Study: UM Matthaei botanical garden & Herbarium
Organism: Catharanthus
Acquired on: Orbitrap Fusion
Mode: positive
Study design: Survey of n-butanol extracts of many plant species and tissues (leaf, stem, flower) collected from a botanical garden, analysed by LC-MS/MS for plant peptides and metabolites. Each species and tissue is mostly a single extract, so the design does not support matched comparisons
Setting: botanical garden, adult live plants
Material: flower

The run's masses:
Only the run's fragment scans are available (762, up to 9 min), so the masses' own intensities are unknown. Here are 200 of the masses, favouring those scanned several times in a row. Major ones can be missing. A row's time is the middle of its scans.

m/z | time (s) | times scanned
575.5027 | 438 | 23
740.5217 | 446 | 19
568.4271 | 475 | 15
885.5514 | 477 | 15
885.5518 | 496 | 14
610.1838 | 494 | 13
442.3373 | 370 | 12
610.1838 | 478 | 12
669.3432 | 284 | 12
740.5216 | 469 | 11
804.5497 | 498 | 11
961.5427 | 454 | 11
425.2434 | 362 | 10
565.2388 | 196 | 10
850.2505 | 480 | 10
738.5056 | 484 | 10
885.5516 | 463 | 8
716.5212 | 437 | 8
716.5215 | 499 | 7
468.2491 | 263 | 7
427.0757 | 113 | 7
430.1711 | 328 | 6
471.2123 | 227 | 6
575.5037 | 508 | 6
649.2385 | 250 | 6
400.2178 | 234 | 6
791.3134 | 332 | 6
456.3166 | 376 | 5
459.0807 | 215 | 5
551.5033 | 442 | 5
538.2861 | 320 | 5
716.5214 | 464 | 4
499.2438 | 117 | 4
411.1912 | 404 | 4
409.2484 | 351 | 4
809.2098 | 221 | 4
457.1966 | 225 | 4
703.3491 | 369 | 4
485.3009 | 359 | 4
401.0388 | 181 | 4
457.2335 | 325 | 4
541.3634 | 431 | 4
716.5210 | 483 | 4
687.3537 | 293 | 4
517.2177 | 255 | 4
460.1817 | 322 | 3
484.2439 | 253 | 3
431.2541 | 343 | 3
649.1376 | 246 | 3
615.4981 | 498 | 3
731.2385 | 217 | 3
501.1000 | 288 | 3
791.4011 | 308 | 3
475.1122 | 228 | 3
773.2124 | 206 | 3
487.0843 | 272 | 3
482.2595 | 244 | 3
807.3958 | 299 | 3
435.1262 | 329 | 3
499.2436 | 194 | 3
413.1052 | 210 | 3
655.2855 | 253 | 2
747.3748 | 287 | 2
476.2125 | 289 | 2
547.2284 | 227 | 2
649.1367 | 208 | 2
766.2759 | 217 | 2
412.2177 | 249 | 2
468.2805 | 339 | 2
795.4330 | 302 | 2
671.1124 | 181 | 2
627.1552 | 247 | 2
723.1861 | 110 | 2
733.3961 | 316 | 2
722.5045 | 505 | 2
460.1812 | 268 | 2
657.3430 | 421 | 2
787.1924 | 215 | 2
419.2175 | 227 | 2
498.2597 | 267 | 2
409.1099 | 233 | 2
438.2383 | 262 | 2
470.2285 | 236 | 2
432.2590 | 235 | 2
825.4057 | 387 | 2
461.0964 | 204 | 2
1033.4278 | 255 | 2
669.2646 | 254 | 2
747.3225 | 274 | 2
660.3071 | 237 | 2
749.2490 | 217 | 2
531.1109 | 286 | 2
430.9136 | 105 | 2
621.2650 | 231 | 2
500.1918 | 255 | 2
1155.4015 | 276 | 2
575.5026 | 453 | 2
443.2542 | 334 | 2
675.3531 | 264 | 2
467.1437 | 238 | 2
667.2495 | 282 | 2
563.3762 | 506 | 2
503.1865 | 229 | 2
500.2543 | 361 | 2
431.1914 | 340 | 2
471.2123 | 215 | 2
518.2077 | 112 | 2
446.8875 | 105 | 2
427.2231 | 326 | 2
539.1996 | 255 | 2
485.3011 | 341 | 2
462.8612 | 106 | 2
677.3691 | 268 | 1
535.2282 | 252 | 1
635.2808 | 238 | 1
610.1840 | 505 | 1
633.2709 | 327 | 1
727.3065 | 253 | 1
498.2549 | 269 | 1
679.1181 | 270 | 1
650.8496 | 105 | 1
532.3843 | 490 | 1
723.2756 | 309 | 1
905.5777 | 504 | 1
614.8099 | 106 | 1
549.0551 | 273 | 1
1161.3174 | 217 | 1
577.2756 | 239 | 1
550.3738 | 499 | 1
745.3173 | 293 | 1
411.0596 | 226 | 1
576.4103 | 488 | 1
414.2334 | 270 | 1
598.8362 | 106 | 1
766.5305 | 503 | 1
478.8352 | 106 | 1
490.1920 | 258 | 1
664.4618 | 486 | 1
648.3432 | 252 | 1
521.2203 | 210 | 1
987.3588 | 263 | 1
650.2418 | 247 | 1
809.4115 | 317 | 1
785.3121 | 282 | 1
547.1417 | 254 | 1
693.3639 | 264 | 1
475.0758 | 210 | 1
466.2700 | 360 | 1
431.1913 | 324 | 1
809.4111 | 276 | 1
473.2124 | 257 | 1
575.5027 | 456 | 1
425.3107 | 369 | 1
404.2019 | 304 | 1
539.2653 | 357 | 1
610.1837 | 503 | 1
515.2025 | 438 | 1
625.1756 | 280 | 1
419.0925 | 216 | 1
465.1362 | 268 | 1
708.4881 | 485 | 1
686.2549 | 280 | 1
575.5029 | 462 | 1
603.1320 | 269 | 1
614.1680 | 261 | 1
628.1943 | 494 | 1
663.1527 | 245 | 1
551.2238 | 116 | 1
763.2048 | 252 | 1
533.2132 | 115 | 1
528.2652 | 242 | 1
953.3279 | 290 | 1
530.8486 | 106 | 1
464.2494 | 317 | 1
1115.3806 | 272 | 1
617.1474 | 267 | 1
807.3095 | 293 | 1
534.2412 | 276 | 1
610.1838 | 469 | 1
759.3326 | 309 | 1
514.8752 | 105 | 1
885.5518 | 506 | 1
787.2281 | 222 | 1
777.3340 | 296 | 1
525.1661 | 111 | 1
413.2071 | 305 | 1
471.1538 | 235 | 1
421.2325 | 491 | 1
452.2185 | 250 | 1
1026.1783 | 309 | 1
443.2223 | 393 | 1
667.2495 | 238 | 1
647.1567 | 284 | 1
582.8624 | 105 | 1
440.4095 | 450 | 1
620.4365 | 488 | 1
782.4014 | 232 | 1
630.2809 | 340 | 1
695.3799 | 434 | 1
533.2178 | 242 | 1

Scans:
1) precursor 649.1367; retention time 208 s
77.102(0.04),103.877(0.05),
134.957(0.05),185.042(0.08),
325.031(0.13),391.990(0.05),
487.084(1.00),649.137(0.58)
Tentatively q-Gal-glu, O=c1c(OC2OC(CO)C(O)C(O)C2O)c(-c2ccc(O)c(O)c2)oc2cc(OC3OC(CO)C(O)C(O)C3O)cc(O)c12 or a related isomer (C27H30O17, [M+Na]+). (p = 0.52). Class: Flavonoids.
Fragment ions:
- m/z 649.137 C27H30NaO17+ (precursor)
- m/z 487.084 C21H20NaO12+
- m/z 185.042 C6H10NaO5+

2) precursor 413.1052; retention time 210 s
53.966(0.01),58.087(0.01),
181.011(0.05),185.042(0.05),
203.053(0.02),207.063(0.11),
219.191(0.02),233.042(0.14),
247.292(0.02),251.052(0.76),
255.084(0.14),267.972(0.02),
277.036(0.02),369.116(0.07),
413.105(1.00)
C16H22O11, seen as [M+Na]+. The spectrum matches Secologanoside 7-methyl ester, C=CC1C(OC2OC(CO)C(O)C(O)C2O)OC=C(C(=O)O)C1CC(=O)O (MSI level 2). Regioisomers cannot be ruled out by MS2.
Fragment ions:
- m/z 413.105 C16H22NaO11+ (precursor)
- m/z 369.116 C15H22NaO9+ (CO2 lost)
- m/z 255.084 C10H16NaO6+
- m/z 251.052 C10H12NaO6+
- m/z 233.042 C10H10NaO5+
- m/z 207.063 C9H12NaO4+
- m/z 203.053 C6H12NaO6+
- m/z 185.042 C6H10NaO5+
- m/z 181.011 C6H6NaO5+

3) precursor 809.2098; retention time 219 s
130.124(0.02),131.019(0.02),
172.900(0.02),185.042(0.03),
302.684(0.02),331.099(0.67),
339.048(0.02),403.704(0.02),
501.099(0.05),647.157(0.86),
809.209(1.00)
Tentatively COc1ccc(-c2oc3cc(OC4OC(CO)C(O)C(O)C4O)cc(O)c3c(=O)c2OC2OC(COC3OC(C)C(O)C(O)C3O)C(O)C(O)C2O)cc1O or a related isomer (C34H42O21, [M+Na]+). (p = 0.52). Class: Flavonoids.
Ranked candidates for C34H42O21 [M+Na]+:
- COc1ccc(-c2oc3cc(OC4OC(CO)C(O)C(O)C4O)cc(O)c3c(=O)c2OC2OC(COC3OC(C)C(O)C(O)C3O)C(O)C(O)C2O)cc1O: 37%
- COc1cc(-c2oc3cc(OC4OC(CO)C(O)C(O)C4O)cc(O)c3c(=O)c2OC2OC(COC3OC(C)C(O)C(O)C3O)C(O)C(O)C2O)ccc1O: 15%
- COc1cc(-c2oc3cc(OC4OC(COC5OC(C)C(O)C(O)C5O)C(O)C(O)C4O)cc(O)c3c(=O)c2OC2OC(CO)C(O)C(O)C2O)ccc1O: 11%
- other: 37%
Fragment ions:
- m/z 809.209 C34H42NaO21+ (precursor)
- m/z 647.157 C28H32NaO16+
- m/z 331.099 C12H20NaO9+

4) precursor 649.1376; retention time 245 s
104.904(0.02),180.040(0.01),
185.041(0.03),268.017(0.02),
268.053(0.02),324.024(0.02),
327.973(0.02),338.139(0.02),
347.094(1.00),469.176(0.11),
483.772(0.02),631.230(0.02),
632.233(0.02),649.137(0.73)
Likely Quercetin 3-O-sophoroside, O=c1c(OC2OC(CO)C(O)C(O)C2OC2OC(CO)C(O)C(O)C2O)c(-c2ccc(O)c(O)c2)oc2cc(O)cc(O)c12 or a close isomer (C27H30O17, [M+Na]+). (p = 0.85). Class: Flavonoids.
Ranked candidates for C27H30O17 [M+Na]+:
- Quercetin 3-O-sophoroside, O=c1c(OC2OC(CO)C(O)C(O)C2OC2OC(CO)C(O)C(O)C2O)c(-c2ccc(O)c(O)c2)oc2cc(O)cc(O)c12: 21%
- O=c1c(OC2OC(CO)C(O)C(O)C2(O)C2OC(CO)C(O)C(O)C2O)c(-c2ccc(O)c(O)c2)oc2cc(O)cc(O)c12: 3%
- other: 76%
Fragment ions:
- m/z 649.137 C27H30NaO17+ (precursor)
- m/z 347.094 C12H20NaO10+

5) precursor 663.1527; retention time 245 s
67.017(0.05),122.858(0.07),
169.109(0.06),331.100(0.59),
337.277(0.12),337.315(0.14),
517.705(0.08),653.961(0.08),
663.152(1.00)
Tentatively laricitrin 3-O-rutinoside, COc1cc(-c2oc3cc(O)cc(O)c3c(=O)c2OC2OC(COC3OC(C)C(O)C(O)C3O)C(O)C(O)C2O)cc(O)c1O or a related isomer (C28H32O17, [M+Na]+). (p = 0.56). Class: Flavonoids.
Ranked candidates for C28H32O17 [M+Na]+:
- laricitrin 3-O-rutinoside, COc1cc(-c2oc3cc(O)cc(O)c3c(=O)c2OC2OC(COC3OC(C)C(O)C(O)C3O)C(O)C(O)C2O)cc(O)c1O: 11%
- Patuletin 3-O-robinobioside, COc1c(O)cc2oc(-c3ccc(O)c(O)c3)c(OC3OC(COC4OC(C)C(O)C(O)C4O)C(O)C(O)C3O)c(=O)c2c1O: 9%
- COc1c(O)cc(-c2oc3cc(O)cc(O)c3c(=O)c2OC2OC(COC3OC(C)C(O)C(O)C3O)C(O)C(O)C2O)cc1O: 5%
- COc1c(O)cc(O)c2c(=O)c(OC3OC(COC4OC(C)C(O)C(O)C4O)C(O)C(O)C3O)c(-c3ccc(O)c(O)c3)oc12: 5%
- Haploside F, COc1cc(-c2oc3c(O)c(OC4OC(CO)C(O)C(O)C4OC4OC(C)C(O)C(O)C4O)cc(O)c3c(=O)c2O)ccc1O: 3%
- other: 67%
Fragment ions:
- m/z 663.152 C28H32NaO17+ (precursor)
- m/z 331.100 C12H20NaO9+
- m/z 67.017 C4H3O+

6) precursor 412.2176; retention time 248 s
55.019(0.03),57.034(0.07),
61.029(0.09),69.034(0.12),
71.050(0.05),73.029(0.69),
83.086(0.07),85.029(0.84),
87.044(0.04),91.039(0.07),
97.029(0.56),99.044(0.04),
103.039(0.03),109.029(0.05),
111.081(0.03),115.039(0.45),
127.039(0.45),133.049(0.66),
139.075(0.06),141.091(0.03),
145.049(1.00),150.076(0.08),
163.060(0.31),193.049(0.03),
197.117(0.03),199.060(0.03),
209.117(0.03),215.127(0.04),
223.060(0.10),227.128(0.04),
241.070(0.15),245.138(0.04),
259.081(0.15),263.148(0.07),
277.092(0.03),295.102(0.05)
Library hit: 3-Hexenylvicianoside; C17H30O10; [M+NH4]+; CCC=CCCOC1OC(COC2OCC(O)C(O)C2O)C(O)C(O)C1O. Stereochemistry is not determined.
Fragment ions:
- m/z 295.102 C11H19O9+
- m/z 263.148 C12H23O6+
- m/z 245.138 C12H21O5+
- m/z 223.060 C11H11O5+
- m/z 215.127 C11H19O4+
- m/z 209.117 C12H17O3+
- m/z 199.060 C9H11O5+
- m/z 197.117 C11H17O3+
- m/z 193.049 C10H9O4+
- m/z 163.060 C6H11O5+
- m/z 150.076 C5H12NO4+
- m/z 145.049 C6H9O4+
- m/z 141.091 C8H13O2+
- m/z 139.075 C8H11O2+
- m/z 133.049 C5H9O4+
- m/z 127.039 C6H7O3+
- m/z 115.039 C5H7O3+
- m/z 111.081 C7H11O+
- m/z 109.029 C6H5O2+
- m/z 103.039 C4H7O3+
- m/z 99.044 C5H7O2+
- m/z 97.029 C5H5O2+
- m/z 91.039 C3H7O3+
- m/z 85.029 C4H5O2+
- m/z 83.086 C6H11+
- m/z 73.029 C3H5O2+
- m/z 71.050 C4H7O+
- m/z 69.034 C4H5O+
- m/z 61.029 C2H5O2+
- m/z 57.034 C3H5O+

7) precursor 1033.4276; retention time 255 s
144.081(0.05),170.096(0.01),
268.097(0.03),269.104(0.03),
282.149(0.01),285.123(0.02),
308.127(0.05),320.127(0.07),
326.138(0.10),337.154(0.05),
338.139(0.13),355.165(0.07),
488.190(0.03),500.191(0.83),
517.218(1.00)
Likely Strictosidinic acid, C=CC1C(OC2OC(CO)C(O)C(O)C2O)OC=C(C(=O)O)C1CC1NCCc2c1[nH]c1ccccc21 or a close isomer (C26H32N2O9, [2M+H]+). This ion alone may not settle the call. (p = 0.74).
Fragment ions:
- m/z 500.191 C26H30NO9+
- m/z 355.165 C20H23N2O4+
- m/z 338.139 C20H20NO4+
- m/z 337.154 C20H21N2O3+
- m/z 326.138 C19H20NO4+
- m/z 144.081 C10H10N+

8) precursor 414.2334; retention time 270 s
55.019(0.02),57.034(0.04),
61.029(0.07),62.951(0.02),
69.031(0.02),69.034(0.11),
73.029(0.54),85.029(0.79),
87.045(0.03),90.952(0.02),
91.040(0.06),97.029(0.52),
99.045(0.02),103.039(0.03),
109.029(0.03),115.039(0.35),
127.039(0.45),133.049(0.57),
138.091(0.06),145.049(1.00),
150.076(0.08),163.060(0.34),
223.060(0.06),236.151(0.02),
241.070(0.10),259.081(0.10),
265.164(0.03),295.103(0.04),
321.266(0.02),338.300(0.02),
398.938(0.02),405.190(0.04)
Tentatively hexyl 6-O-pentopyranosylhexopyranoside, CCCCCCOC1OC(COC2OCC(O)C(O)C2O)C(O)C(O)C1O or a related isomer (C17H32O10, [M+NH4]+). (p = 0.53). Class: Fatty Acyls.
Ranked candidates for C17H32O10 [M+NH4]+:
- hexyl 6-O-pentopyranosylhexopyranoside, CCCCCCOC1OC(COC2OCC(O)C(O)C2O)C(O)C(O)C1O: 42%
- 1-Hexanol arabinosylglucoside, CCCCCCOC1OC(COC2OC(CO)C(O)C2O)C(O)C(O)C1O: 9%
- other: 49%
Fragment ions:
- m/z 223.060 C11H11O5+
- m/z 163.060 C6H11O5+
- m/z 150.076 C5H12NO4+
- m/z 145.049 C6H9O4+
- m/z 133.049 C5H9O4+
- m/z 127.039 C6H7O3+
- m/z 115.039 C5H7O3+
- m/z 97.029 C5H5O2+
- m/z 91.040 C3H7O3+
- m/z 85.029 C4H5O2+
- m/z 73.029 C3H5O2+
- m/z 69.034 C4H5O+
- m/z 61.029 C2H5O2+

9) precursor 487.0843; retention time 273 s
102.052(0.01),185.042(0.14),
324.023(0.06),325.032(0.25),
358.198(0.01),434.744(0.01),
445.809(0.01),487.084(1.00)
Tentatively Hyperoside, O=c1c(OC2OC(CO)C(O)C(O)C2O)c(-c2ccc(O)c(O)c2)oc2cc(O)cc(O)c12 or a related isomer (C21H20O12, [M+Na]+). (p = 0.65).
Fragment ions:
- m/z 487.084 C21H20NaO12+ (precursor)
- m/z 325.032 C15H10NaO7+
- m/z 324.023 C15H9NaO7+•
- m/z 185.042 C6H10NaO5+

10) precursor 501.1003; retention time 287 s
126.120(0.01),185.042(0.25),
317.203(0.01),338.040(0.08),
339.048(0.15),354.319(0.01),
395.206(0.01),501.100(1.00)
Tentatively Isorhamnetin-3-O-glucoside, COc1cc(-c2oc3cc(O)cc(O)c3c(=O)c2OC2OC(CO)C(O)C(O)C2O)ccc1O or a related isomer (C22H22O12, [M+Na]+). (p = 0.65). Class: Flavonoids.
Fragment ions:
- m/z 501.100 C22H22NaO12+ (precursor)
- m/z 339.048 C16H12NaO7+
- m/z 338.040 C16H11NaO7+•
- m/z 185.042 C6H10NaO5+

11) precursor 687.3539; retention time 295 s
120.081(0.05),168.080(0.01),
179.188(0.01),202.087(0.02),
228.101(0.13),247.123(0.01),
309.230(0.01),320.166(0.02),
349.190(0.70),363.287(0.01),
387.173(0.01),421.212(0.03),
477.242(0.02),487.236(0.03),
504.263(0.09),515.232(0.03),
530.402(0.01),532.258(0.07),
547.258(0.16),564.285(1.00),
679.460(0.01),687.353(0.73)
Tentatively CCC12CC(C(=O)OC)=C3Nc4ccccc4C34CCN(C(c3ccc5c(c3)C36CCN7CC=CC8(CCC3(N5)C(C(=O)OC)C8)C76)C3OC31)C42 or a related isomer (C42H46N4O5, [M+H]+). (p = 0.51).
Fragment ions:
- m/z 687.353 C42H47N4O5+ (precursor)
- m/z 564.285 C35H38N3O4+
- m/z 547.258 C35H35N2O4+
- m/z 532.258 C34H34N3O3+
- m/z 349.190 C22H25N2O2+
- m/z 228.101 C14H14NO2+
- m/z 120.081 C8H10N+

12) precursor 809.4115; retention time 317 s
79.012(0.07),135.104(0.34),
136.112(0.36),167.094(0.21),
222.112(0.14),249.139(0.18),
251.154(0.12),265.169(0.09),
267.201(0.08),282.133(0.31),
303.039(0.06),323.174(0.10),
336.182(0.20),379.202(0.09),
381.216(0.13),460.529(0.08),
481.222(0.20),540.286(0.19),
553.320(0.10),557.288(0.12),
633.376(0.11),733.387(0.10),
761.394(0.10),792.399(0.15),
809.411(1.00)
Tentatively CCC1(O)CN2CCC34C(=Nc5ccccc53)C(C(=O)OC)(c3cc5c(cc3OC)N(C)C3C(O)(C(=O)OC)C(OC(C)=O)C6(CC)C=CCN7CCC53C76)CC(C2)C14 or a related isomer (C46H56N4O9, [M+H]+). A better scan would help confirm this. (p = 0.51).
Ranked candidates for C46H56N4O9 [M+H]+:
- CCC1(O)CN2CCC34C(=Nc5ccccc53)C(C(=O)OC)(c3cc5c(cc3OC)N(C)C3C(O)(C(=O)OC)C(OC(C)=O)C6(CC)C=CCN7CCC53C76)CC(C2)C14: 24%
- Leurosine, CCC12CN3CCc4c([nH]c5ccccc45)C(C(=O)OC)(c4cc5c(cc4OC)N(C)C4C(O)(C(=O)OC)C(OC(C)=O)C6(CC)C=CCN7CCC54C76)CC(C3)C1O2: 10%
- CCC12C=CCN3CCC4(c5cc(C6(C(=O)OC)CC7CN8CCC9(C6=Nc6ccccc69)C(CC)(C8)C7O)c(OC)cc5N(C)C4C(O)(C(=O)OC)C1OC(C)=O)C32: 8%
- CCC1(O)CC2CC(C(=O)OC)(c3cc4c(cc3OC)N(C)C3C(O)(C(=O)OC)C(OC(C)=O)C5(CC)C=CCN6CCC43C65)C3=Nc4ccccc4C34CCN(C1)C24: 8%
- CCC1(O)CC2CC(C(=O)OC)(c3cc4c(cc3OC)N(C)C3C(O)(C(=O)OC)C(OC(C)=O)C5(CC)C=CCN6CCC43C65)n3c4c(c5ccccc53)CCN(C1)C42: 7%
- other: 43%
Fragment ions:
- m/z 809.411 C46H57N4O9+ (precursor)
- m/z 761.394 C45H53N4O7+ (CH4O2 lost)
- m/z 733.387 C45H53N2O7+ (CH4N2O2 lost)
- m/z 557.288 C33H39N3O5+•
- m/z 553.320 C36H43NO4+•
- m/z 540.286 C33H38N3O4+
- m/z 481.222 C28H33O7+
- m/z 381.216 C20H31NO6+•
- m/z 379.202 C23H27N2O3+
- m/z 336.182 C18H26NO5+
- m/z 323.174 C17H25NO5+•
- m/z 282.133 C14H20NO5+
- m/z 251.154 C17H19N2+
- m/z 249.139 C17H17N2+
- m/z 222.112 C12H16NO3+
- m/z 167.094 C9H13NO2+•
- m/z 136.112 C9H14N+
- m/z 135.104 C9H13N+•

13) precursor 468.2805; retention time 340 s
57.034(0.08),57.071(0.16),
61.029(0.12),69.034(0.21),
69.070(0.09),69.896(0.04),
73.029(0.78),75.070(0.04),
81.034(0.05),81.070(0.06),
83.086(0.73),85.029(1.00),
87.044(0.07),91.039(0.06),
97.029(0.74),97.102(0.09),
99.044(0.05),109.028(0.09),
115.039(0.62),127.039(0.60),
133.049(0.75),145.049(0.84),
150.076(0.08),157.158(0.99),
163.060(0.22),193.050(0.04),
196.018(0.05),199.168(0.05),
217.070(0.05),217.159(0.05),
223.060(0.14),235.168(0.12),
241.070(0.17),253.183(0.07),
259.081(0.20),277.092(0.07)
Tentatively CC(C)=CCCC(C)CCOC1OC(COC2OCC(O)C(O)C2O)C(O)C(O)C1O or a related isomer (C21H38O10, [M+NH4]+). (p = 0.51).
Ranked candidates for C21H38O10 [M+NH4]+:
- CC(C)=CCCC(C)CCOC1OC(COC2OCC(O)C(O)C2O)C(O)C(O)C1O: 18%
- other: 82%
Fragment ions:
- m/z 241.070 C11H13O6+
- m/z 223.060 C11H11O5+
- m/z 217.159 C15H21O+
- m/z 163.060 C6H11O5+
- m/z 157.158 C10H21O+
- m/z 150.076 C5H12NO4+
- m/z 145.049 C6H9O4+
- m/z 133.049 C5H9O4+
- m/z 127.039 C6H7O3+
- m/z 115.039 C5H7O3+
- m/z 109.028 C6H5O2+
- m/z 99.044 C5H7O2+
- m/z 97.102 C7H13+
- m/z 97.029 C5H5O2+
- m/z 91.039 C3H7O3+
- m/z 87.044 C4H7O2+
- m/z 85.029 C4H5O2+
- m/z 83.086 C6H11+
- m/z 81.070 C6H9+
- m/z 81.034 C5H5O+
- m/z 73.029 C3H5O2+
- m/z 69.070 C5H9+
- m/z 69.034 C4H5O+
- m/z 61.029 C2H5O2+
- m/z 57.071 C4H9+
- m/z 57.034 C3H5O+

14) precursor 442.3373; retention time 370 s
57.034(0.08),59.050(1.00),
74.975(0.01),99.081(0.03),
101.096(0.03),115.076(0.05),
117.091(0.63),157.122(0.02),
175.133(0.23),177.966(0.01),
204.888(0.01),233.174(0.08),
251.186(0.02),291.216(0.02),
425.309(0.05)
[M+NH4]+ of C21H44O8, probably PPG (7), CC(O)COC(C)COC(C)COC(C)COC(C)COC(C)COC(C)CO. (p = 0.86).
Ranked candidates for C21H44O8 [M+NH4]+:
- PPG (7), CC(O)COC(C)COC(C)COC(C)COC(C)COC(C)COC(C)CO: 86%
- CC(O)COCC(C)OCC(C)OCC(C)OCC(C)OCC(C)OCC(C)O: 3%
- other: 11%
Fragment ions:
- m/z 233.174 C12H25O4+
- m/z 175.133 C9H19O3+
- m/z 117.091 C6H13O2+
- m/z 115.076 C6H11O2+
- m/z 59.050 C3H7O+
- m/z 57.034 C3H5O+

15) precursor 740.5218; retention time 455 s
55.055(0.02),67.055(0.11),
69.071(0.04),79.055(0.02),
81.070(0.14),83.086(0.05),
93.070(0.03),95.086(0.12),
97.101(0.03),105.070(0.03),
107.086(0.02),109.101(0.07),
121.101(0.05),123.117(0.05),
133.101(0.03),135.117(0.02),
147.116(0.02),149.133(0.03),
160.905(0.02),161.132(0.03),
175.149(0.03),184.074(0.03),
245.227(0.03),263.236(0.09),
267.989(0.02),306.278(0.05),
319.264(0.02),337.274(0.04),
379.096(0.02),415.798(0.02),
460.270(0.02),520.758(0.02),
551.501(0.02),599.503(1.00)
[M+H]+ of PE 36:4, C41H74NO8P (rule-based lipid annotation).
Fragment ions:
- m/z 599.503 C39H67O4+
- m/z 123.117 C9H15+
- m/z 121.101 C9H13+
- m/z 109.101 C8H13+
- m/z 95.086 C7H11+
- m/z 83.086 C6H11+
- m/z 81.070 C6H9+
- m/z 69.071 C5H9+
- m/z 67.055 C5H7+

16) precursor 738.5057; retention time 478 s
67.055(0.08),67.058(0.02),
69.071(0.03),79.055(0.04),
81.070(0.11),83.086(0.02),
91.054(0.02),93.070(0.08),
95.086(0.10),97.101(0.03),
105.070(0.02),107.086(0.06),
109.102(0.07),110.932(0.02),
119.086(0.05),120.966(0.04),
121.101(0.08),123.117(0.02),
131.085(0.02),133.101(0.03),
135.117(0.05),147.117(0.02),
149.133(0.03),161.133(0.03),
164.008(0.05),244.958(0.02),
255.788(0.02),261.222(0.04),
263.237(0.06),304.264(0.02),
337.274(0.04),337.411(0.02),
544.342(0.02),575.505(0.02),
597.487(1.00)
Fragments are those of a phosphatidylethanolamine. Mass fits PE 36:5, C41H72NO8P, as [M+H]+. Sum composition; the individual chains are not resolved.
Fragment ions:
- m/z 263.237 C18H31O+
- m/z 135.117 C10H15+
- m/z 121.101 C9H13+
- m/z 119.086 C9H11+
- m/z 109.102 C8H13+
- m/z 107.086 C8H11+
- m/z 95.086 C7H11+
- m/z 93.070 C7H9+
- m/z 81.070 C6H9+
- m/z 67.055 C5H7+

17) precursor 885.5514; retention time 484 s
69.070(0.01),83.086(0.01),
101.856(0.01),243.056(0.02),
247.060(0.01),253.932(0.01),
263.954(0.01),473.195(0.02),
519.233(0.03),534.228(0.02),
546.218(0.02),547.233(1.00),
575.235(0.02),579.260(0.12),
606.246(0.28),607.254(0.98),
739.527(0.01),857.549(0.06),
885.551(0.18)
Tentatively Pheophytin-b, C=Cc1c(C)c2cc3nc(c4c5[nH]c(cc6nc(cc1[nH]2)C(C=O)=C6CC)c(C)c5C(=O)C4C(=O)OC)C(CCC(=O)OCC=C(C)CCCC(C)CCCC(C)CCCC(C)C)C3C or a related isomer (C55H72N4O6, [M+H]+). (p = 0.67). Class: Tetrapyrroles and derivatives.
Fragment ions:
- m/z 885.551 C55H73N4O6+ (precursor)
- m/z 607.254 C35H35N4O6+
- m/z 606.246 C35H34N4O6+•
- m/z 579.260 C34H35N4O5+
- m/z 547.233 C33H31N4O4+

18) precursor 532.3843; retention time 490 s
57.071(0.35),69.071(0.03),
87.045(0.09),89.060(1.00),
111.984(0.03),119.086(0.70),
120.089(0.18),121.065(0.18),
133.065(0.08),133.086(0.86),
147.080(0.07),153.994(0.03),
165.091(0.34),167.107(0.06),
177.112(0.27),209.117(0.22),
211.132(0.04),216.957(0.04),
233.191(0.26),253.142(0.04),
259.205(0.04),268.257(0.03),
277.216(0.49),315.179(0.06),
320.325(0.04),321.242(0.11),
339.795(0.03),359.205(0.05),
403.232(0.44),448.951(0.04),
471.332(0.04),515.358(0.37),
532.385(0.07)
[M+NH4]+ of C28H50O8, probably CC(C)(C)CC(C)(C)c1ccc(OCCOCCOCCOCCOCCOCCOCCO)cc1. (p = 0.77). Class: Benzene and substituted derivatives.
Ranked candidates for C28H50O8 [M+NH4]+:
- CC(C)(C)CC(C)(C)c1ccc(OCCOCCOCCOCCOCCOCCOCCO)cc1: 77%
- other: 23%
Fragment ions:
- m/z 532.385 C28H54NO8+ (precursor)
- m/z 515.358 C28H51O8+ (NH3 lost)
- m/z 403.232 C20H35O8+ (piece *c1ccc(OCCOCCOCCOCCOCCOCCOCCO)cc1)
- m/z 277.216 C18H29O2+ (piece *CCOCCOc1ccc(C(C)(C)CC(C)(C)C)cc1)
- m/z 259.205 C18H27O+
- m/z 233.191 C16H25O+ (piece *CCOc1ccc(C(C)(C)CC(C)(C)C)cc1)
- m/z 211.132 C12H19O3+
- m/z 209.117 C12H17O3+
- m/z 167.107 C10H15O2+
- m/z 165.091 C10H13O2+
- m/z 147.080 C10H11O+
- m/z 133.065 C9H9O+
- m/z 121.065 C8H9O+
- m/z 119.086 C9H11+
- m/z 87.045 C4H7O2+
- m/z 57.071 C4H9+ (piece *C(C)(C)C)

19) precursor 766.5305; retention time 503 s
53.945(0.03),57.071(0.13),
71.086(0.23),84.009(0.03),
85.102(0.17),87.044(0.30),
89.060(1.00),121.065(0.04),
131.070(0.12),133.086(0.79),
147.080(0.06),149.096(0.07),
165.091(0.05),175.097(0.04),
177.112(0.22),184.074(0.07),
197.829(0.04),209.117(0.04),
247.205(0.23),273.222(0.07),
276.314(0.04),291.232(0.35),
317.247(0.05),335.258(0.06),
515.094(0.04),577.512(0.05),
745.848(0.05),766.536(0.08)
Tentatively CCCCCCCCCc1ccc(OCCOCCOCCOCCOCCOCCOCCOCCOCCOCCOCCOCCO)cc1 or a related isomer (C39H72O13, [M+NH4]+). (p = 0.53). Class: Phenol ethers.
Ranked candidates for C39H72O13 [M+NH4]+:
- CCCCCCCCCc1ccc(OCCOCCOCCOCCOCCOCCOCCOCCOCCOCCOCCOCCO)cc1: 34%
- CCCCCCC(C)(C)c1ccc(OCCOCCOCCOCCOCCOCCOCCOCCOCCOCCOCCOCCO)cc1: 10%
- CCC(C)CCC(CC)c1ccc(OCCOCCOCCOCCOCCOCCOCCOCCOCCOCCOCCOCCO)cc1: 6%
- CCCCC(CCCC)c1ccc(OCCOCCOCCOCCOCCOCCOCCOCCOCCOCCOCCOCCO)cc1: 3%
- other: 47%
Fragment ions:
- m/z 766.536 C39H76NO13+ (precursor)
- m/z 335.258 C21H35O3+
- m/z 317.247 C21H33O2+
- m/z 291.232 C19H31O2+
- m/z 273.222 C19H29O+
- m/z 177.112 C8H17O4+
- m/z 175.097 C8H15O4+
- m/z 165.091 C10H13O2+
- m/z 149.096 C10H13O+
- m/z 147.080 C10H11O+
- m/z 133.086 C6H13O3+
- m/z 131.070 C6H11O3+
- m/z 121.065 C8H9O+
- m/z 89.060 C4H9O2+
- m/z 87.044 C4H7O2+
- m/z 85.102 C6H13+
- m/z 71.086 C5H11+
- m/z 57.071 C4H9+

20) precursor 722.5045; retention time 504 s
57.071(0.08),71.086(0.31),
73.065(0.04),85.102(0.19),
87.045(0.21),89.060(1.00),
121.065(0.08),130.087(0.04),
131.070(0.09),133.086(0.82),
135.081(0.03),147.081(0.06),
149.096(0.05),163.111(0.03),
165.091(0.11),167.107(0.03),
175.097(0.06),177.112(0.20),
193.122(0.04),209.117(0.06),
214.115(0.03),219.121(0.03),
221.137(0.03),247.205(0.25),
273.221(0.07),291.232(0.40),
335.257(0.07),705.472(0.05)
Tentatively CCCCCCCCCc1ccc(OCCOCCOCCOCCOCCOCCOCCOCCOCCOCCOCCO)cc1 or a related isomer (C37H68O12, [M+NH4]+). (p = 0.53). Class: Phenol ethers.
Ranked candidates for C37H68O12 [M+NH4]+:
- CCCCCCCCCc1ccc(OCCOCCOCCOCCOCCOCCOCCOCCOCCOCCOCCO)cc1: 37%
- CCCCCCC(C)(C)c1ccc(OCCOCCOCCOCCOCCOCCOCCOCCOCCOCCOCCO)cc1: 11%
- CCC(C)CCC(CC)c1ccc(OCCOCCOCCOCCOCCOCCOCCOCCOCCOCCOCCO)cc1: 6%
- other: 46%
Fragment ions:
- m/z 335.257 C21H35O3+
- m/z 291.232 C19H31O2+
- m/z 273.221 C19H29O+
- m/z 209.117 C12H17O3+
- m/z 177.112 C8H17O4+
- m/z 175.097 C8H15O4+
- m/z 165.091 C10H13O2+
- m/z 149.096 C10H13O+
- m/z 147.081 C10H11O+
- m/z 133.086 C6H13O3+
- m/z 131.070 C6H11O3+
- m/z 121.065 C8H9O+
- m/z 89.060 C4H9O2+
- m/z 87.045 C4H7O2+
- m/z 85.102 C6H13+
- m/z 71.086 C5H11+
- m/z 57.071 C4H9+

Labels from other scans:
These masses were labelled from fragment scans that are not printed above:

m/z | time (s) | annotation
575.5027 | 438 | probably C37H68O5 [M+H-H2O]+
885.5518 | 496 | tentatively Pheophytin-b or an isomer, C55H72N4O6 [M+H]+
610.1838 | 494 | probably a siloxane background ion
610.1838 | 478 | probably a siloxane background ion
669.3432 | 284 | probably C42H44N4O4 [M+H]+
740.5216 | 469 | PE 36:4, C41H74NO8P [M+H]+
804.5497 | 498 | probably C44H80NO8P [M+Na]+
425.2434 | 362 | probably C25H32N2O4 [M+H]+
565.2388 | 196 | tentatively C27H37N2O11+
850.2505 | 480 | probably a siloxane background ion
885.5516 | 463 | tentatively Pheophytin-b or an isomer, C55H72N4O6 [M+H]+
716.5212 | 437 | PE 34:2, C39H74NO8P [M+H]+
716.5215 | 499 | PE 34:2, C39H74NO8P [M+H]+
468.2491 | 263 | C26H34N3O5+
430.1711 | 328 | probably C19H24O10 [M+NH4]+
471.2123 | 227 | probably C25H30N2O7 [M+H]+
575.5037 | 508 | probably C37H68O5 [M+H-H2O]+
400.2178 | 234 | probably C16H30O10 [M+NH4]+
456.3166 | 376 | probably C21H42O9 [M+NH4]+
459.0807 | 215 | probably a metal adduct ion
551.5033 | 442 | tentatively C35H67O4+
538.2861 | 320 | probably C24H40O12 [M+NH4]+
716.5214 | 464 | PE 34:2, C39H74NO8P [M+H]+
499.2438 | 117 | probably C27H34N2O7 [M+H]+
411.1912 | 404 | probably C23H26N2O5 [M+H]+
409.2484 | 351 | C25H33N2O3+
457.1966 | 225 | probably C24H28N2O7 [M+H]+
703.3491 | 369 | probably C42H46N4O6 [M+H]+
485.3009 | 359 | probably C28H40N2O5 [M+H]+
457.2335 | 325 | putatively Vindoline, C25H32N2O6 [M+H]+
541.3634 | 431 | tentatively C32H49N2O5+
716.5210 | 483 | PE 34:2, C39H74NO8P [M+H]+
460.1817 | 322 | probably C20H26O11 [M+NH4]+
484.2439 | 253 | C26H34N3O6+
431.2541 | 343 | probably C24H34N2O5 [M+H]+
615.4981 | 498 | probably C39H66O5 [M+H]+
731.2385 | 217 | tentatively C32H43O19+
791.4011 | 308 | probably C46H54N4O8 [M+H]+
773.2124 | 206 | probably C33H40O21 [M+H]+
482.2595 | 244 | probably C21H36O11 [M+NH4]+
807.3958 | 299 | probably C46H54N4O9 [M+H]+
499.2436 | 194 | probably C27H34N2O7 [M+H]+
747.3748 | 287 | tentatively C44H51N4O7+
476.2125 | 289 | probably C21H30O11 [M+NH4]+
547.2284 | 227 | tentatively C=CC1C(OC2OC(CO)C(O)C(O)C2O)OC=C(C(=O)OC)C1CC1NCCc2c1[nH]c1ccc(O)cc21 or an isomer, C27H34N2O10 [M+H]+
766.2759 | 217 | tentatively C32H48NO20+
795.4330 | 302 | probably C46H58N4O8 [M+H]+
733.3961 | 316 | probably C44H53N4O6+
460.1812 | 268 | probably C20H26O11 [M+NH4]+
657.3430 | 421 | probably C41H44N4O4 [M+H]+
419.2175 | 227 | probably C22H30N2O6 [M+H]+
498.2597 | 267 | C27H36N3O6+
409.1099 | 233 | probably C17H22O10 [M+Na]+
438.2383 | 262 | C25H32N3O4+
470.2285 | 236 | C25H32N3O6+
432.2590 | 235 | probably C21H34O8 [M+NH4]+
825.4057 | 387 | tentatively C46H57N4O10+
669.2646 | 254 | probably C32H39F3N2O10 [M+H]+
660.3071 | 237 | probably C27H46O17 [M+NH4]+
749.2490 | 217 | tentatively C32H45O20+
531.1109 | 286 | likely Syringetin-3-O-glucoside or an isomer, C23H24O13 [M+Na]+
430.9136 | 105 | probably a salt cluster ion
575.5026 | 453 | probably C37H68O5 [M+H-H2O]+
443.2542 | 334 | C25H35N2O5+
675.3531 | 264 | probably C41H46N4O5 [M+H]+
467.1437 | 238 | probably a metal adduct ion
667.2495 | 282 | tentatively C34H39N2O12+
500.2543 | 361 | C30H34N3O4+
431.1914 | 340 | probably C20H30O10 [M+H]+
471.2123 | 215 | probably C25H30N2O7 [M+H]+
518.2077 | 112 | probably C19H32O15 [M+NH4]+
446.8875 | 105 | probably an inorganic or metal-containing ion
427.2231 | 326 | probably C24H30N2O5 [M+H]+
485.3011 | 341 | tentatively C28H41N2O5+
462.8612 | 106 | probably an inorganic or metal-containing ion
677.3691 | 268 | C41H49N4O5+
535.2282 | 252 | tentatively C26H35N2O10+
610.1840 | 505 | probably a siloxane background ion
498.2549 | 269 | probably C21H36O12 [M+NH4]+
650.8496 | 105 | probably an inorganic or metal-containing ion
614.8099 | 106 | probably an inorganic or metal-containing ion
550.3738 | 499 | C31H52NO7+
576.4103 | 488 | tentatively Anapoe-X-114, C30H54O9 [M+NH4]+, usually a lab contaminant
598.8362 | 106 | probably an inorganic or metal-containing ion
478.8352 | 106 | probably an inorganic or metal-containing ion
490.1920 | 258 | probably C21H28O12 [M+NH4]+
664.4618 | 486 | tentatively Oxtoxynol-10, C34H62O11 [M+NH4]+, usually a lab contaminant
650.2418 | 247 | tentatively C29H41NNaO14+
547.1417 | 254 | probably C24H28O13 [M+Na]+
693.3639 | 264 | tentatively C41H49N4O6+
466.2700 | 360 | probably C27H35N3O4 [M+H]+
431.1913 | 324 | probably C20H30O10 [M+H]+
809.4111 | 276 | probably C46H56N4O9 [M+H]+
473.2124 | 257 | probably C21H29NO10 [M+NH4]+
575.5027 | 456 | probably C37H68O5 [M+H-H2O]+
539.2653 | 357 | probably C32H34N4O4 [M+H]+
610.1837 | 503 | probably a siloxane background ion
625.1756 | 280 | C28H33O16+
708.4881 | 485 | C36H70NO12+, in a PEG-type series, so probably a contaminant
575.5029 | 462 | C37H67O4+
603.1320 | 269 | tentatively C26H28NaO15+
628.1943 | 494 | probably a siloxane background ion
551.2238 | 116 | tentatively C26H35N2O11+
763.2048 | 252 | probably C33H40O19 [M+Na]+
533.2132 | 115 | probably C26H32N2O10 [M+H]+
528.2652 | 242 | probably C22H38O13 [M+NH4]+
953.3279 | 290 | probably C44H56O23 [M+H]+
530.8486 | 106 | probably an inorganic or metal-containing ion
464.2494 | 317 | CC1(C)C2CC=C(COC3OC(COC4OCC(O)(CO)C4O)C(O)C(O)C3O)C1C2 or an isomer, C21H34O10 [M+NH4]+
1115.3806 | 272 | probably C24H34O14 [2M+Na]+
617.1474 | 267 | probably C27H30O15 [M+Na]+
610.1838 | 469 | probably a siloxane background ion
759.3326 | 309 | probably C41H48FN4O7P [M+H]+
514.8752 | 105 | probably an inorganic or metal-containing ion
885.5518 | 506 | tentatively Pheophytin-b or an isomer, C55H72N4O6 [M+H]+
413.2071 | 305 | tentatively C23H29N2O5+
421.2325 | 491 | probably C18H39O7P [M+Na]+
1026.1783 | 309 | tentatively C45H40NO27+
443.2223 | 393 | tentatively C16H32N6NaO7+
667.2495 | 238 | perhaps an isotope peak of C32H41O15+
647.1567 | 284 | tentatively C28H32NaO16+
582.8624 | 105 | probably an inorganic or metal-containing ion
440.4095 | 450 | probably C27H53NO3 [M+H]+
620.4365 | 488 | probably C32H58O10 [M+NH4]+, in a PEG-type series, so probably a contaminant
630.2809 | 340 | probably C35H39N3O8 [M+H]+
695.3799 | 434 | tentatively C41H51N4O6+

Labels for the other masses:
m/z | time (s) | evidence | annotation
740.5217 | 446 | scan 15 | PE 36:4, C41H74NO8P [M+H]+
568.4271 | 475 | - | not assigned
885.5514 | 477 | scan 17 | tentatively Pheophytin-b or an isomer, C55H72N4O6 [M+H]+
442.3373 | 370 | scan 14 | likely PPG (7), C21H44O8 [M+NH4]+, usually a lab contaminant
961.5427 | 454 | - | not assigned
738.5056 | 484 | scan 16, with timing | PE 36:5, C41H72NO8P [M+H]+, though it may just be [M+Na]+ of the molecule that gives 716.5210 (PE 34:2)
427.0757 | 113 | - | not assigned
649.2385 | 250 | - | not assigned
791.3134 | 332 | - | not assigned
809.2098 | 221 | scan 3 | tentatively COc1ccc(-c2oc3cc(OC4OC(CO)C(O)C(O)C4O)cc(O)c3c(=O)c2OC2OC(COC3OC(C)C(O)C(O)C3O)C(O)C(O)C2O)cc1O or an isomer, C34H42O21 [M+Na]+
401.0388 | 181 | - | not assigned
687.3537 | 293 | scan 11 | tentatively CCC12CC(C(=O)OC)=C3Nc4ccccc4C34CCN(C(c3ccc5c(c3)C36CCN7CC=CC8(CCC3(N5)C(C(=O)OC)C8)C76)C3OC31)C42 or an isomer, C42H46N4O5 [M+H]+
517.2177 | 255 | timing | probably [M+H]+ of the molecule that gives 1033.4278 (likely Strictosidinic acid or an isomer)
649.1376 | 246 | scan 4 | likely Quercetin 3-O-sophoroside or an isomer, C27H30O17 [M+Na]+
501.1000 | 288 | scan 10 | tentatively Isorhamnetin-3-O-glucoside or an isomer, C22H22O12 [M+Na]+
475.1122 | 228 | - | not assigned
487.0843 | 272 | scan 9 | tentatively Hyperoside or an isomer, C21H20O12 [M+Na]+
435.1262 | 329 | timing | probably [M+Na]+ of the molecule that gives 430.1711 (C19H24O10)
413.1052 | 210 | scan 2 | putatively Secologanoside 7-methyl ester or an isomer, C16H22O11 [M+Na]+
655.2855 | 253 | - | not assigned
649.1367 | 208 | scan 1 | tentatively q-Gal-glu or an isomer, C27H30O17 [M+Na]+
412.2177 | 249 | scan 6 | putatively 3-Hexenylvicianoside or an isomer, C17H30O10 [M+NH4]+
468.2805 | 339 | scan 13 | tentatively CC(C)=CCCC(C)CCOC1OC(COC2OCC(O)C(O)C2O)C(O)C(O)C1O or an isomer, C21H38O10 [M+NH4]+
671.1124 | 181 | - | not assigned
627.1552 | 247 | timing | probably [M+H]+ of the molecule that gives 649.1376 (likely Quercetin 3-O-sophoroside or an isomer)
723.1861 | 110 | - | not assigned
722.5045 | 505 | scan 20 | tentatively CCCCCCCCCc1ccc(OCCOCCOCCOCCOCCOCCOCCOCCOCCOCCOCCO)cc1 or an isomer, C37H68O12 [M+NH4]+, usually a lab contaminant
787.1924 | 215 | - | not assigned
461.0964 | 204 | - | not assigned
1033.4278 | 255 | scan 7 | likely Strictosidinic acid or an isomer, C26H32N2O9 [2M+H]+
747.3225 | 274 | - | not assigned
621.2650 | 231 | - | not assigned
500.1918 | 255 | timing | probably [M+H-NH3]+ of the molecule that gives 1033.4278 (likely Strictosidinic acid or an isomer)
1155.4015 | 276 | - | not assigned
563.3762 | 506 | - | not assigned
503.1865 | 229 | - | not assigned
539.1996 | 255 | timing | probably [M+Na]+ of the molecule that gives 1033.4278 (likely Strictosidinic acid or an isomer)
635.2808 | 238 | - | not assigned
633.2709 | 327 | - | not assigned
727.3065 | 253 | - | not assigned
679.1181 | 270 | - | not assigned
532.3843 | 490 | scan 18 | likely CC(C)(C)CC(C)(C)c1ccc(OCCOCCOCCOCCOCCOCCOCCO)cc1, C28H50O8 [M+NH4]+, usually a lab contaminant
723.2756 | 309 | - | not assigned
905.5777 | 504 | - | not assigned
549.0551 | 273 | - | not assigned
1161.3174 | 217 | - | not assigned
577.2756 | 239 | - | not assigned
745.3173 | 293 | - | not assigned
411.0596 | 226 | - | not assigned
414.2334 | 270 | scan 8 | tentatively hexyl 6-O-pentopyranosylhexopyranoside or an isomer, C17H32O10 [M+NH4]+
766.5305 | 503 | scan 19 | tentatively CCCCCCCCCc1ccc(OCCOCCOCCOCCOCCOCCOCCOCCOCCOCCOCCOCCO)cc1 or an isomer, C39H72O13 [M+NH4]+, usually a lab contaminant
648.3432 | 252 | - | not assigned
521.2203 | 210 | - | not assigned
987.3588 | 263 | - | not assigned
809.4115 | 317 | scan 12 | tentatively CCC1(O)CN2CCC34C(=Nc5ccccc53)C(C(=O)OC)(c3cc5c(cc3OC)N(C)C3C(O)(C(=O)OC)C(OC(C)=O)C6(CC)C=CCN7CCC53C76)CC(C2)C14 or an isomer, C46H56N4O9 [M+H]+
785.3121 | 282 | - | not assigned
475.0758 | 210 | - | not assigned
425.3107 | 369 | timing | probably [M+H]+ of the molecule that gives 442.3373 (likely PPG (7)), usually a lab contaminant
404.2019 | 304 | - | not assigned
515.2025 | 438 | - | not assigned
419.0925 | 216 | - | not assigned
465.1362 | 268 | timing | probably [M+Na]+ of the molecule that gives 460.1812 (C20H26O11)
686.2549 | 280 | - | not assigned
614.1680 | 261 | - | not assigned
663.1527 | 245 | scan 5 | tentatively laricitrin 3-O-rutinoside or an isomer, C28H32O17 [M+Na]+
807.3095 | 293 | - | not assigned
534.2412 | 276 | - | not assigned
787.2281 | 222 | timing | probably [M+H]+ of the molecule that gives 809.2098 (C34H42O21)
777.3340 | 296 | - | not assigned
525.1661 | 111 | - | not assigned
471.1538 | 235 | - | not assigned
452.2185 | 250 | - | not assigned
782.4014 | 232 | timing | probably [2M+NH4]+ of the molecule that gives 400.2178 (C16H30O10)
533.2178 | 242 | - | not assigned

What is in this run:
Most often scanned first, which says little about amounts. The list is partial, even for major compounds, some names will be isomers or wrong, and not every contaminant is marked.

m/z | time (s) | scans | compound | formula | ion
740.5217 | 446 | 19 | PE 36:4 | C41H74NO8P | [M+H]+
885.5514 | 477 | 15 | tentatively Pheophytin-b or an isomer | C55H72N4O6 | [M+H]+
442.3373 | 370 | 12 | likely PPG (7), usually a lab contaminant | C21H44O8 | [M+NH4]+
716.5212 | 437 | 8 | PE 34:2 | C39H74NO8P | [M+H]+
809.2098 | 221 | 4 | tentatively COc1ccc(-c2oc3cc(OC4OC(CO)C(O)C(O)C4O)cc(O)c3c(=O)c2OC2OC(COC3OC(C)C(O)C(O)C3O)C(O)C(O)C2O)cc1O or an isomer | C34H42O21 | [M+Na]+
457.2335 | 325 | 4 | putatively Vindoline | C25H32N2O6 | [M+H]+
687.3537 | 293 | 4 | tentatively CCC12CC(C(=O)OC)=C3Nc4ccccc4C34CCN(C(c3ccc5c(c3)C36CCN7CC=CC8(CCC3(N5)C(C(=O)OC)C8)C76)C3OC31)C42 or an isomer | C42H46N4O5 | [M+H]+
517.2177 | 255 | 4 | likely Strictosidinic acid or an isomer | C26H32N2O9 | probably [M+H]+
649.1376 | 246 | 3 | likely Quercetin 3-O-sophoroside or an isomer | C27H30O17 | [M+Na]+
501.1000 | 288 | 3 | tentatively Isorhamnetin-3-O-glucoside or an isomer | C22H22O12 | [M+Na]+
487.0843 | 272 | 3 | tentatively Hyperoside or an isomer | C21H20O12 | [M+Na]+
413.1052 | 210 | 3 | putatively Secologanoside 7-methyl ester or an isomer | C16H22O11 | [M+Na]+
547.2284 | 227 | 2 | tentatively C=CC1C(OC2OC(CO)C(O)C(O)C2O)OC=C(C(=O)OC)C1CC1NCCc2c1[nH]c1ccc(O)cc21 or an isomer | C27H34N2O10 | [M+H]+
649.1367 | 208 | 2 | tentatively q-Gal-glu or an isomer | C27H30O17 | [M+Na]+
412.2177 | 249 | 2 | putatively 3-Hexenylvicianoside or an isomer | C17H30O10 | [M+NH4]+
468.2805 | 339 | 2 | tentatively CC(C)=CCCC(C)CCOC1OC(COC2OCC(O)C(O)C2O)C(O)C(O)C1O or an isomer | C21H38O10 | [M+NH4]+
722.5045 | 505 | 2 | tentatively CCCCCCCCCc1ccc(OCCOCCOCCOCCOCCOCCOCCOCCOCCOCCOCCO)cc1 or an isomer, usually a lab contaminant | C37H68O12 | [M+NH4]+
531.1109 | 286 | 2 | likely Syringetin-3-O-glucoside or an isomer | C23H24O13 | [M+Na]+
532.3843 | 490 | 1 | likely CC(C)(C)CC(C)(C)c1ccc(OCCOCCOCCOCCOCCOCCOCCO)cc1, usually a lab contaminant | C28H50O8 | [M+NH4]+
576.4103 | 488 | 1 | tentatively Anapoe-X-114, usually a lab contaminant | C30H54O9 | [M+NH4]+
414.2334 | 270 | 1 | tentatively hexyl 6-O-pentopyranosylhexopyranoside or an isomer | C17H32O10 | [M+NH4]+
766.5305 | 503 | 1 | tentatively CCCCCCCCCc1ccc(OCCOCCOCCOCCOCCOCCOCCOCCOCCOCCOCCOCCO)cc1 or an isomer, usually a lab contaminant | C39H72O13 | [M+NH4]+
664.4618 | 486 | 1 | tentatively Oxtoxynol-10, usually a lab contaminant | C34H62O11 | [M+NH4]+
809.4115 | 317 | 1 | tentatively CCC1(O)CN2CCC34C(=Nc5ccccc53)C(C(=O)OC)(c3cc5c(cc3OC)N(C)C3C(O)(C(=O)OC)C(OC(C)=O)C6(CC)C=CCN7CCC53C76)CC(C2)C14 or an isomer | C46H56N4O9 | [M+H]+
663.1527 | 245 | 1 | tentatively laricitrin 3-O-rutinoside or an isomer | C28H32O17 | [M+Na]+
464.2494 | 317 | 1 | CC1(C)C2CC=C(COC3OC(COC4OCC(O)(CO)C4O)C(O)C(O)C3O)C1C2 or an isomer | C21H34O10 | [M+NH4]+